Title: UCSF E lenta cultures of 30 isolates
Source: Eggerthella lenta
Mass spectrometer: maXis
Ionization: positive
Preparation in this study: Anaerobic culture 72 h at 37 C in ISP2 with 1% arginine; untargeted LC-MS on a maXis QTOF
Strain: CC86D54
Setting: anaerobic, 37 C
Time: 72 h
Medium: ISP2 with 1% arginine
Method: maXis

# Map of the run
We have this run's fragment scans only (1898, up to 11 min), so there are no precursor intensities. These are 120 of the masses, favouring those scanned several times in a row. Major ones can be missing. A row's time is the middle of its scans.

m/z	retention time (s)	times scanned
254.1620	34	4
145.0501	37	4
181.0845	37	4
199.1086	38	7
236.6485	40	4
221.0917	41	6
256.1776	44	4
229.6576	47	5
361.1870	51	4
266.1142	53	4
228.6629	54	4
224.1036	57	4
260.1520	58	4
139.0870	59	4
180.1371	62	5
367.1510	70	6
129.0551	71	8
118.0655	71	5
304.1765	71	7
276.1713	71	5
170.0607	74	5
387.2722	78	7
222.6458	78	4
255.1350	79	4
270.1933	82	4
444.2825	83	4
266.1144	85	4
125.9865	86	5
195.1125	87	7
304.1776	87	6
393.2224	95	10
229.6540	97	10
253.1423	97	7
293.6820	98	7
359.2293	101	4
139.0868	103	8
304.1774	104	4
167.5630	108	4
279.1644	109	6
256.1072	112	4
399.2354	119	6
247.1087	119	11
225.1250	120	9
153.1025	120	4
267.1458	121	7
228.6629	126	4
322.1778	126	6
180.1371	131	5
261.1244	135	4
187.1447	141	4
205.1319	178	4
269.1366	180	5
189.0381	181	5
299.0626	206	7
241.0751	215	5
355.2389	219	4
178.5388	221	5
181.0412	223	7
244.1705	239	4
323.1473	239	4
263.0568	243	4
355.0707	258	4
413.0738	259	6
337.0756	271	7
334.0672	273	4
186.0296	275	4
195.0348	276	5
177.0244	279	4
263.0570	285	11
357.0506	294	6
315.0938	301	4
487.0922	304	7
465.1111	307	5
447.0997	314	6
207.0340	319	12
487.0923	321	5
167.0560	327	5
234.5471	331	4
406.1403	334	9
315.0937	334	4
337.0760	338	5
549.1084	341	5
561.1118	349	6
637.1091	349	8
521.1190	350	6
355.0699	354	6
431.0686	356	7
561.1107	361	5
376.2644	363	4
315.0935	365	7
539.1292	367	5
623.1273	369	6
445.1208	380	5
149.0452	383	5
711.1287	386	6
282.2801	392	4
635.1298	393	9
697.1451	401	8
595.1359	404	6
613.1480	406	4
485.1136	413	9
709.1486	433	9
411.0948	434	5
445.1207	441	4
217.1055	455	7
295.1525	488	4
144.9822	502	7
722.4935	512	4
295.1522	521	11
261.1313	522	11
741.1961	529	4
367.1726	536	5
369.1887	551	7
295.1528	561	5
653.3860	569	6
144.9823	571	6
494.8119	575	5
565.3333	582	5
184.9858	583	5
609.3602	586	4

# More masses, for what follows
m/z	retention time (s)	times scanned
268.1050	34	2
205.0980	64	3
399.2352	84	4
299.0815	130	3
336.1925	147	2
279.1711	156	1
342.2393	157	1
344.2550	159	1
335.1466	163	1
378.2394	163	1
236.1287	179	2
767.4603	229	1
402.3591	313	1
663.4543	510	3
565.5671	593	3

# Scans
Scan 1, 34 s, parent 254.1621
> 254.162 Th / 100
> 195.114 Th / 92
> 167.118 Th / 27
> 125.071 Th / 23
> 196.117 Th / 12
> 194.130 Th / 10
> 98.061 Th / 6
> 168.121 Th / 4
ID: [M+H]+ of C11H19N5O2; a weak lead is Verpacamide A, NC(N)=NCCCC1NC(=O)C2CCCN2C1=O or something close to it. Likely class: Carboxylic acids and derivatives.
Peak formulas, by exact mass: 98.061: C5H8NO+; 125.071: C6H9N2O+; 167.118: C9H15N2O+ (loss of C2H5N3O); 194.130: C10H16N3O+ (loss of CH4N2O); 195.114: C10H15N2O2+ (loss of CH5N3); 254.162: C11H20N5O2+ (precursor)

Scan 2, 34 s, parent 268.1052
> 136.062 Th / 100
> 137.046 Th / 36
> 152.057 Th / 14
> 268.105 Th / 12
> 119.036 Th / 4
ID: Likely Adenosine, Nc1ncnc2c1ncn2C1OC(CO)C(O)C1O (C10H13N5O4, [M+H]+). Likely class: Purine nucleosides.
Peak formulas, by exact mass: 119.036: C5H3N4+; 136.062: C5H6N5+ protonated adenine; 137.046: C5H5N4O+; 152.057: C5H6N5O+; 268.105: C10H14N5O4+ (precursor)
Structure candidates for C10H13N5O4 [M+H]+, most likely first: 0.78 Adenosine, Nc1ncnc2c1ncn2C1OC(CO)C(O)C1O; 0.22 not listed

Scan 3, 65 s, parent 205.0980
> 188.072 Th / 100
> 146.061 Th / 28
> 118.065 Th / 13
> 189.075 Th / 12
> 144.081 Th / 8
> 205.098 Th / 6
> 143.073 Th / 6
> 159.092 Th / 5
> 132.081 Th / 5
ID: C11H12N2O2, seen as [M+H]+. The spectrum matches Tryptophan, NC(Cc1c[nH]c2ccccc12)C(=O)O (MSI level 2). The isomer O=C(O)CNCc1c[nH]c2ccccc12 fits about as well.
Peak formulas, by exact mass: 118.065: C8H8N+ (loss of C3H5NO2); 132.081: C9H10N+ (loss of C2H3NO2); 144.081: C10H10N+ (loss of CH3NO2); 146.061: C9H8NO+ (loss of C2H5NO); 159.092: C10H11N2+ (loss of CH2O2); 188.072: C11H10NO2+ (loss of NH3); 205.098: C11H13N2O2+ (precursor)

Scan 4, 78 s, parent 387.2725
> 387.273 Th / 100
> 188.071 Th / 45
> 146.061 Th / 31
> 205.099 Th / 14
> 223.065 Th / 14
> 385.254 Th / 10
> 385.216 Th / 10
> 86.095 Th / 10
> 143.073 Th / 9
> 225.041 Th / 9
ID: Ion C17H35N6O4+, likely [M+H]+ of C17H34N6O4; structure open. Likely class: Polypeptides.
Peak formulas, by exact mass: 143.073: C10H9N+•; 146.061: C9H8NO+; 188.071: C11H10NO2+; 387.273: C17H35N6O4+ (precursor)

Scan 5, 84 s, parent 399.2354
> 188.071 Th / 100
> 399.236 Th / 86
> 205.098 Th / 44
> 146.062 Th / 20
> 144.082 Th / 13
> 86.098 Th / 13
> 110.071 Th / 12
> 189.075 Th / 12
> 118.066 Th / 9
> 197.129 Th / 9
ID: [M+H]+ of C17H30N6O5; a weak lead is Pyroglutamylisoleucylarginine, CCC(C)C(NC(=O)C1CCC(=O)N1)C(=O)NC(CCCN=C(N)N)C(=O)O or something close to it.
Peak formulas, by exact mass: 86.098: C5H12N+; 110.071: C5H8N3+; 144.082: C10H10N+; 188.071: C11H10NO2+; 197.129: C10H17N2O2+; 205.098: C11H13N2O2+; 399.236: C17H31N6O5+ (precursor)

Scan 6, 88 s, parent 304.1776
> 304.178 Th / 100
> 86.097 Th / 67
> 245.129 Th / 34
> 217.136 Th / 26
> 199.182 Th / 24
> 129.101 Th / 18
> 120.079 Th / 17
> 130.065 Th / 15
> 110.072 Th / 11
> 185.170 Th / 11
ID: [M+H]+ of C15H21N5O2; probably N=C(N)NCCCC1NC(=O)C(Cc2ccccc2)NC1=O or a near isomer. Likely class: Carboxylic acids and derivatives. This scan alone may not settle the call.
Peak formulas, by exact mass: 86.097: C5H12N+; 110.072: C5H8N3+; 130.065: C9H8N+; 245.129: C14H17N2O2+ (loss of CH5N3); 304.178: C15H22N5O2+ (precursor)

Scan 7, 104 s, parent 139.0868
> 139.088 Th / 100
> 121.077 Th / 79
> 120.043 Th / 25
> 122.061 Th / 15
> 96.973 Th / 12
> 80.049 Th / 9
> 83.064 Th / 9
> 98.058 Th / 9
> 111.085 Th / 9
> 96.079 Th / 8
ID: Ion C7H11N2O+, likely [M+H]+ of C7H10N2O; structure open.
Peak formulas, by exact mass: 80.049: C5H6N+ (loss of C2H5NO); 121.077: C7H9N2+ (loss of H2O); 122.061: C7H8NO+ (loss of NH3); 139.088: C7H11N2O+ (precursor)

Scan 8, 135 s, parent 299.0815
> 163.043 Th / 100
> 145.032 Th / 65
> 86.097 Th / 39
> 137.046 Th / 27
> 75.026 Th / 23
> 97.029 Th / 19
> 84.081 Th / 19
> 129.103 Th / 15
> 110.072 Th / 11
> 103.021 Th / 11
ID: Likely 5'-Methylthioinosine, CSCC1OC(n2cnc3c(=O)[nH]cnc32)C(O)C1O (C11H14N4O4S, [M+H]+).
Peak formulas, by exact mass: 75.026: C3H7S+; 84.081: C5H10N+; 86.097: C5H12N+; 97.029: C5H5O2+; 103.021: C4H7OS+; 110.072: C5H8N3+; 137.046: C5H5N4O+ (piece *n1cnc2c(=O)[nH]cnc21); 145.032: C6H9O2S+; 163.043: C6H11O3S+ (piece *C1OC(CSC)C(O)C1O)
Structure candidates for C11H14N4O4S [M+H]+, most likely first: 0.75 5'-Methylthioinosine, CSCC1OC(n2cnc3c(=O)[nH]cnc32)C(O)C1O; 0.25 not listed

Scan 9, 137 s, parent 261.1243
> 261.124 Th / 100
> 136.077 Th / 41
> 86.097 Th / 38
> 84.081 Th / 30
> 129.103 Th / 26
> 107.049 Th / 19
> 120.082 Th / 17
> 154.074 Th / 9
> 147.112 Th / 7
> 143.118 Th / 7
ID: [M+H]+ of C14H16N2O3; a weak lead is cyclo(tyrosyl-prolyl), O=C1NC(Cc2ccc(O)cc2)C(=O)N2CCCC12 or something close to it.
Peak formulas, by exact mass: 84.081: C5H10N+; 86.097: C5H12N+; 107.049: C7H7O+; 120.082: C8H10N+; 129.103: C6H13N2O+; 136.077: C8H10NO+; 154.074: C7H10N2O2+•; 261.124: C14H17N2O3+ (precursor)

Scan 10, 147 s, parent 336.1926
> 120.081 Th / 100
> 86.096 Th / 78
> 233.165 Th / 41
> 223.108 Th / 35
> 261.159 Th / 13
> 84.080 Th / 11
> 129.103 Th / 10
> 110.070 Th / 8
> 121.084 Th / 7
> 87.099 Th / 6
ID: [M+H]+ of C17H25N3O4; a weak lead is Leu-Phe-Gly, CC(C)CC(N)C(=O)NC(Cc1ccccc1)C(=O)NCC(=O)O or something close to it.
Peak formulas, by exact mass: 84.080: C5H10N+; 86.096: C5H12N+; 120.081: C8H10N+; 129.103: C6H13N2O+; 223.108: C11H15N2O3+; 233.165: C14H21N2O+; 261.159: C15H21N2O2+ (loss of C2H5NO2)
Structure candidates for C17H25N3O4 [M+H]+, most likely first: 0.38 Leu-Phe-Gly, CC(C)CC(N)C(=O)NC(Cc1ccccc1)C(=O)NCC(=O)O; 0.07 Ile-Phe-Gly, CCC(C)C(N)C(=O)NC(Cc1ccccc1)C(=O)NCC(=O)O; 0.55 not listed

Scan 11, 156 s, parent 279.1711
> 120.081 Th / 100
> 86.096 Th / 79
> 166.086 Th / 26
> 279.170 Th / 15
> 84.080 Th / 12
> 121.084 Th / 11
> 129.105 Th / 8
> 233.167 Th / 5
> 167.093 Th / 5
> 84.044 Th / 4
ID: Formula C15H22N2O3, ion [M+H]+. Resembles H-Leu-Phe-OH (CC(C)CC(N)C(=O)NC(Cc1ccccc1)C(=O)O) but not peak for peak; possibly an isomer. The isomer H-Phe-Leu-OH (CC(C)CC(NC(=O)C(N)Cc1ccccc1)C(=O)O) fits about as well.
Peak formulas, by exact mass: 84.080: C5H10N+; 86.096: C5H12N+; 120.081: C8H10N+; 166.086: C9H12NO2+; 279.170: C15H23N2O3+ (precursor)

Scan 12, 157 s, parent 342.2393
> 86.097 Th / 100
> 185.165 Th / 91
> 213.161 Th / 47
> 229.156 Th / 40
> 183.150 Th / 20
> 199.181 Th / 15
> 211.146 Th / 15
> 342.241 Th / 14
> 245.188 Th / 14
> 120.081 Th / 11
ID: [M+H]+ of C17H31N3O4; a weak lead is diprotin A, CCC(C)C(N)C(=O)N1CCCC1C(=O)NC(C(=O)O)C(C)CC or something close to it. Likely class: Carboxylic acids and derivatives.
Peak formulas, by exact mass: 86.097: C5H12N+; 120.081: C8H10N+; 183.150: C10H19N2O+; 185.165: C10H21N2O+; 199.181: C11H23N2O+; 213.161: C11H21N2O2+; 229.156: C11H21N2O3+; 245.188: C12H25N2O3+ (loss of C5H7NO); 342.241: C17H32N3O4+ (precursor)
Structure candidates for C17H31N3O4 [M+H]+, most likely first: 0.15 diprotin A, CCC(C)C(N)C(=O)N1CCCC1C(=O)NC(C(=O)O)C(C)CC; 0.85 not listed

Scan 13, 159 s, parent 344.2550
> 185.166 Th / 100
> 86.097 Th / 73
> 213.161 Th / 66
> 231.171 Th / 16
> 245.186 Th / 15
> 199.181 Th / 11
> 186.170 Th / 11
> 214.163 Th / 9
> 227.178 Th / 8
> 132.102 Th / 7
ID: [M+H]+ of C17H33N3O4; a weak lead is Val-Leu-Ile, CCC(C)C(NC(=O)C(CC(C)C)NC(=O)C(N)C(C)C)C(=O)O or something close to it. Likely class: Polypeptides.
Peak formulas, by exact mass: 86.097: C5H12N+; 132.102: C6H14NO2+; 185.166: C10H21N2O+; 199.181: C11H23N2O+; 213.161: C11H21N2O2+; 231.171: C11H23N2O3+; 245.186: C12H25N2O3+ (loss of C5H9NO)

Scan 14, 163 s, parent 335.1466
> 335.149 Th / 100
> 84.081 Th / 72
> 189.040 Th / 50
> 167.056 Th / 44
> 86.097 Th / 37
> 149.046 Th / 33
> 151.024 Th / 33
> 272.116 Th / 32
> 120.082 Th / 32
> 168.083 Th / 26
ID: [M+H]+ of C14H26N2O3S2; best candidate, uncertain: Lipoyllysine, NC(CCCCNC(=O)CCCCC1CCSS1)C(=O)O. Likely class: Dithiolanes.
Peak formulas, by exact mass: 84.081: C5H10N+; 86.097: C5H12N+; 120.082: C8H10N+; 149.046: C6H13S2+; 151.024: C5H11OS2+; 167.056: C6H15OS2+; 189.040: C8H13OS2+; 272.116: C13H22NOS2+ (loss of CH5NO2); 335.149: C14H27N2O3S2+ (precursor)
Structure candidates for C14H26N2O3S2 [M+H]+, most likely first: 0.68 Lipoyllysine, NC(CCCCNC(=O)CCCCC1CCSS1)C(=O)O; 0.32 not listed

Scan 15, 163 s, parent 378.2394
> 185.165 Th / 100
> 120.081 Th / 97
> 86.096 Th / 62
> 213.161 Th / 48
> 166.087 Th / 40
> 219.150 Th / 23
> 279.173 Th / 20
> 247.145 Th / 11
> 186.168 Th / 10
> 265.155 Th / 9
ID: [M+H]+ of C20H31N3O4; a weak lead is Val-Leu-Phe, CC(C)CC(NC(=O)C(N)C(C)C)C(=O)NC(Cc1ccccc1)C(=O)O or something close to it.
Peak formulas, by exact mass: 86.096: C5H12N+; 120.081: C8H10N+; 166.087: C9H12NO2+; 185.165: C10H21N2O+; 213.161: C11H21N2O2+; 219.150: C13H19N2O+; 247.145: C14H19N2O2+; 265.155: C14H21N2O3+; 279.173: C15H23N2O3+ (loss of C5H9NO)

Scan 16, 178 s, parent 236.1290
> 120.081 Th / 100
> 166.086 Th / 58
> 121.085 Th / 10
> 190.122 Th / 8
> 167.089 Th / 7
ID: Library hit: Phe-C4:0; C13H17NO3; [M+H]+; CCCC(=O)NC(Cc1ccccc1)C(=O)O.
Peak formulas, by exact mass: 120.081: C8H10N+ phenylalanine immonium; 166.086: C9H12NO2+ (piece *NC(Cc1ccccc1)C(=O)O); 190.122: C12H16NO+ (loss of CH2O2)

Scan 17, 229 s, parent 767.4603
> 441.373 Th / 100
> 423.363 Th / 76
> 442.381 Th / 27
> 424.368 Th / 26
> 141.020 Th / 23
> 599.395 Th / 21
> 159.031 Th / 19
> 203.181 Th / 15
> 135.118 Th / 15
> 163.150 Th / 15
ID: [M+H]+ of C41H66O13; probably Soyasaponin IV, CC1(C)CC(O)C2(C)CCC3(C)C(=CCC4C5(C)CCC(OC6OC(C(=O)O)C(O)C(O)C6OC6OCC(O)C(O)C6O)C(C)(CO)C5CCC43C)C2C1 or a near isomer.
Peak formulas, by exact mass: 135.118: C10H15+; 203.181: C15H23+; 423.363: C30H47O+; 441.373: C30H49O2+; 442.381: C30H50O2+•; 599.395: C36H55O7+
Structure candidates for C41H66O13 [M+H]+, most likely first: 0.30 Soyasaponin IV, CC1(C)CC(O)C2(C)CCC3(C)C(=CCC4C5(C)CCC(OC6OC(C(=O)O)C(O)C(O)C6OC6OCC(O)C(O)C6O)C(C)(CO)C5CCC43C)C2C1; 0.05 CC1(C)CC(O)C2(C)CCC3(C)C(=CCC4C5(C)CCC(OC6OC(C(=O)O)C(O)C(O)C6OC6OC(CO)C(O)C6O)C(C)(CO)C5CCC43C)C2C1; 0.65 not listed

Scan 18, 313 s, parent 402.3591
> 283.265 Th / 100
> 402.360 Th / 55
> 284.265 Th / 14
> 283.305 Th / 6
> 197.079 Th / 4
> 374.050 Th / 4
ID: [M]+ of C23H48NO4; a weak lead is 2-hexadecanoyloxyethyl-bis(2-hydroxyethyl)-methylazanium, CCCCCCCCCCCCCCCC(=O)OCC[N+](C)(CCO)CCO or something close to it. This scan alone may not settle the call.
Peak formulas, by exact mass: 283.265: C18H35O2+; 402.360: C23H48NO4+ (precursor)

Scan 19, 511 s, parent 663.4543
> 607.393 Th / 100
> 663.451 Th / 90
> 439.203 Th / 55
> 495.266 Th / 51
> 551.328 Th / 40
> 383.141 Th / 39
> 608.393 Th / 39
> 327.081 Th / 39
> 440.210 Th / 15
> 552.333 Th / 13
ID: Level 3: C42H63O4P | [M+H]+ | Tris(2,4-di-tert-butylphenyl)phosphate or isomer | CC(C)(C)c1ccc(OP(=O)(Oc2ccc(C(C)(C)C)cc2C(C)(C)C)Oc2ccc(C(C)(C)C)cc2C(C)(C)C)c(C(C)(C)C)c1. (Organic phosphoric acids and derivatives).
Peak formulas, by exact mass: 383.141: C22H24O4P+; 439.203: C26H32O4P+; 440.210: C26H33O4P+•; 495.266: C30H40O4P+; 551.328: C34H48O4P+; 607.393: C38H56O4P+ (loss of C4H8); 663.451: C42H64O4P+ (precursor)

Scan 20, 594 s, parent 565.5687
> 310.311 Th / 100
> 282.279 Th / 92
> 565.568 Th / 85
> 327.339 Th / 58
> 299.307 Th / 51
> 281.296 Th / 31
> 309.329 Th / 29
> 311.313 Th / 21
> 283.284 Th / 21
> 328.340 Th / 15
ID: [M+H]+ of C36H72N2O2; probably N-[2-(hexadecanoylamino)ethyl]octadecanamide, CCCCCCCCCCCCCCCCCC(=O)NCCNC(=O)CCCCCCCCCCCCCCC or a near isomer.
Peak formulas, by exact mass: 281.296: C18H37N2+; 282.279: C18H36NO+; 299.307: C18H39N2O+; 309.329: C20H41N2+; 310.311: C20H40NO+; 327.339: C20H43N2O+; 565.568: C36H73N2O2+ (precursor)

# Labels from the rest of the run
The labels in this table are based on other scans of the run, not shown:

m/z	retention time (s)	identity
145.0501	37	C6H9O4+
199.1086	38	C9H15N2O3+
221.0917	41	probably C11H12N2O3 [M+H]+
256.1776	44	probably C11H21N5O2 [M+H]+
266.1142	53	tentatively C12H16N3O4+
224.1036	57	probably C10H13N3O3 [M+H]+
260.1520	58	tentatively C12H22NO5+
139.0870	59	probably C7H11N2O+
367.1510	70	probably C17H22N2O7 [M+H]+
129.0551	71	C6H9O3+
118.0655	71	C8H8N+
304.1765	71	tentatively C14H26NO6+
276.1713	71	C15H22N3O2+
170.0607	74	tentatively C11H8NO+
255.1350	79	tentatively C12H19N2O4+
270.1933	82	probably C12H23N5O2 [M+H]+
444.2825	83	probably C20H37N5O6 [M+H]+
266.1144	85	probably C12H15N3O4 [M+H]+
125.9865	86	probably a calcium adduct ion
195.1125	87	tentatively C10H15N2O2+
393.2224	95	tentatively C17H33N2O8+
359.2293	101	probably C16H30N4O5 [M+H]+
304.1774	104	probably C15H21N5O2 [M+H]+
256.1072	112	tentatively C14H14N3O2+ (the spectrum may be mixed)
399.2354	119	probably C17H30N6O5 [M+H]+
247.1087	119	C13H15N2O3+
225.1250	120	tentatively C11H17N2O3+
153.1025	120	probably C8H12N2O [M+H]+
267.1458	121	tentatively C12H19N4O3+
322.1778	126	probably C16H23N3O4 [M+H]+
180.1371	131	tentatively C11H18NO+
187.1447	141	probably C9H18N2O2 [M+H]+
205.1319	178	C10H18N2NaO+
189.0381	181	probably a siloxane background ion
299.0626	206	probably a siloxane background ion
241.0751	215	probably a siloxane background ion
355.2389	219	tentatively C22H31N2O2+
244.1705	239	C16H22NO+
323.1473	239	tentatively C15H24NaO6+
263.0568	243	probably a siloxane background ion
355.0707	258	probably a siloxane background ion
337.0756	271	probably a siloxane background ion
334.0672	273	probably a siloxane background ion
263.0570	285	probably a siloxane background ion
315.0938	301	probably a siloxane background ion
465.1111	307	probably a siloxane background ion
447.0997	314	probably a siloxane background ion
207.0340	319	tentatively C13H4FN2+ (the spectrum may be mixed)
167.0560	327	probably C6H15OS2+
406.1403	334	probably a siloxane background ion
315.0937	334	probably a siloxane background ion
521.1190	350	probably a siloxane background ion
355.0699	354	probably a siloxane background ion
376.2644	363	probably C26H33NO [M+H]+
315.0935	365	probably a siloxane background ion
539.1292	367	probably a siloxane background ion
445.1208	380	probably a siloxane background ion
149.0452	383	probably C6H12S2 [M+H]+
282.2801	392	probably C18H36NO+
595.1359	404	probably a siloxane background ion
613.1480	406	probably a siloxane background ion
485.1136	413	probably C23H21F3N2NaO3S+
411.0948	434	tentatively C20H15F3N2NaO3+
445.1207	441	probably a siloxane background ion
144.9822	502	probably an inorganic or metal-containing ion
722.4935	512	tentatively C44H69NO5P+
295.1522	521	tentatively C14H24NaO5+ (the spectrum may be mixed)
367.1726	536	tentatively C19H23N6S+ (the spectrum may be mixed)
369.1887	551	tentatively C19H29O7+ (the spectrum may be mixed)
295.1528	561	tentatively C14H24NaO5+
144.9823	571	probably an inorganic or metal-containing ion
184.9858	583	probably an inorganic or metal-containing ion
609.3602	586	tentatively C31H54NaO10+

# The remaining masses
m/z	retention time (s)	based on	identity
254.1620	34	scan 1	tentatively Verpacamide A or an isomer, C11H19N5O2 [M+H]+
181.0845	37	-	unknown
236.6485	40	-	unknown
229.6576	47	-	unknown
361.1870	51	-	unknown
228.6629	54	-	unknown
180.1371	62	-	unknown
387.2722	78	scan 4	probably C17H34N6O4 [M+H]+
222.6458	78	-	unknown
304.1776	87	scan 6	likely N=C(N)NCCCC1NC(=O)C(Cc2ccccc2)NC1=O or an isomer, C15H21N5O2 [M+H]+
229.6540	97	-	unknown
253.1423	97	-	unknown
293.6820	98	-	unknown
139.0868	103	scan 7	probably C7H10N2O [M+H]+
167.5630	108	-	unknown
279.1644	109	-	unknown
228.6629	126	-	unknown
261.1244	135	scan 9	tentatively cyclo(tyrosyl-prolyl) or an isomer, C14H16N2O3 [M+H]+
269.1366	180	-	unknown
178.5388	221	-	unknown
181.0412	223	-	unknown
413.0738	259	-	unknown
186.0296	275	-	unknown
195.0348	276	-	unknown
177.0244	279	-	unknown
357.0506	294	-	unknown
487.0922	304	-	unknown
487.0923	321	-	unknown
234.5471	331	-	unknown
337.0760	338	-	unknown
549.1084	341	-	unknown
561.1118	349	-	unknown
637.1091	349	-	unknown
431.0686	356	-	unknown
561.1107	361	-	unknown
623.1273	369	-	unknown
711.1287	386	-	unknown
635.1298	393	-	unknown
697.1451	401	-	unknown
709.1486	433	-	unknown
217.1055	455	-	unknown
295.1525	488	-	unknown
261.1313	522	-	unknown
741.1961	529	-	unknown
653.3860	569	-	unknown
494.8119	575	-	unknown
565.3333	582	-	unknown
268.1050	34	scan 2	likely Adenosine, C10H13N5O4 [M+H]+
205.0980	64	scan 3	putatively Tryptophan or an isomer, C11H12N2O2 [M+H]+
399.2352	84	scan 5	tentatively Pyroglutamylisoleucylarginine or an isomer, C17H30N6O5 [M+H]+
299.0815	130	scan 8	likely 5'-Methylthioinosine, C11H14N4O4S [M+H]+
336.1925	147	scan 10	tentatively Leu-Phe-Gly or an isomer, C17H25N3O4 [M+H]+
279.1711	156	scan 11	tentatively H-Leu-Phe-OH or an isomer, C15H22N2O3 [M+H]+
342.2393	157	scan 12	tentatively diprotin A or an isomer, C17H31N3O4 [M+H]+
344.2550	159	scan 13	tentatively Val-Leu-Ile or an isomer, C17H33N3O4 [M+H]+
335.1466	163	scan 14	tentatively Lipoyllysine, C14H26N2O3S2 [M+H]+
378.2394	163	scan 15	tentatively Val-Leu-Phe or an isomer, C20H31N3O4 [M+H]+
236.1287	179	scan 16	putatively Phe-C4:0, C13H17NO3 [M+H]+
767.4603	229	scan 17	likely Soyasaponin IV or an isomer, C41H66O13 [M+H]+
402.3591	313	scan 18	tentatively 2-hexadecanoyloxyethyl-bis(2-hydroxyethyl)-methylazanium or an isomer, C23H48NO4 [M]+, usually a lab contaminant
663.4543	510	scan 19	tentatively Tris(2,4-di-tert-butylphenyl)phosphate or an isomer, C42H63O4P [M+H]+, usually a lab contaminant
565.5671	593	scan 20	likely N-[2-(hexadecanoylamino)ethyl]octadecanamide or an isomer, C36H72N2O2 [M+H]+, usually a lab contaminant

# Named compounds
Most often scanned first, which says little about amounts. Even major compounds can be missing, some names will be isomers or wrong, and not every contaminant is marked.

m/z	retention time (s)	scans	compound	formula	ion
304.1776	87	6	likely N=C(N)NCCCC1NC(=O)C(Cc2ccccc2)NC1=O or an isomer	C15H21N5O2	[M+H]+
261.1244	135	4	tentatively cyclo(tyrosyl-prolyl) or an isomer	C14H16N2O3	[M+H]+
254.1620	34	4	tentatively Verpacamide A or an isomer	C11H19N5O2	[M+H]+
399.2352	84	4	tentatively Pyroglutamylisoleucylarginine or an isomer	C17H30N6O5	[M+H]+
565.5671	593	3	likely N-[2-(hexadecanoylamino)ethyl]octadecanamide or an isomer, usually a lab contaminant	C36H72N2O2	[M+H]+
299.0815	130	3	likely 5'-Methylthioinosine	C11H14N4O4S	[M+H]+
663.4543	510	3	tentatively Tris(2,4-di-tert-butylphenyl)phosphate or an isomer, usually a lab contaminant	C42H63O4P	[M+H]+
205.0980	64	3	putatively Tryptophan or an isomer	C11H12N2O2	[M+H]+
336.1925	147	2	tentatively Leu-Phe-Gly or an isomer	C17H25N3O4	[M+H]+
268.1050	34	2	likely Adenosine	C10H13N5O4	[M+H]+
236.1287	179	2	putatively Phe-C4:0	C13H17NO3	[M+H]+
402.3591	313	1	tentatively 2-hexadecanoyloxyethyl-bis(2-hydroxyethyl)-methylazanium or an isomer, usually a lab contaminant	C23H48NO4	[M]+
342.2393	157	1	tentatively diprotin A or an isomer	C17H31N3O4	[M+H]+
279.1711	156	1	tentatively H-Leu-Phe-OH or an isomer	C15H22N2O3	[M+H]+
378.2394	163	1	tentatively Val-Leu-Phe or an isomer	C20H31N3O4	[M+H]+
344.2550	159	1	tentatively Val-Leu-Ile or an isomer	C17H33N3O4	[M+H]+
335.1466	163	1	tentatively Lipoyllysine	C14H26N2O3S2	[M+H]+
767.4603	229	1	likely Soyasaponin IV or an isomer	C41H66O13	[M+H]+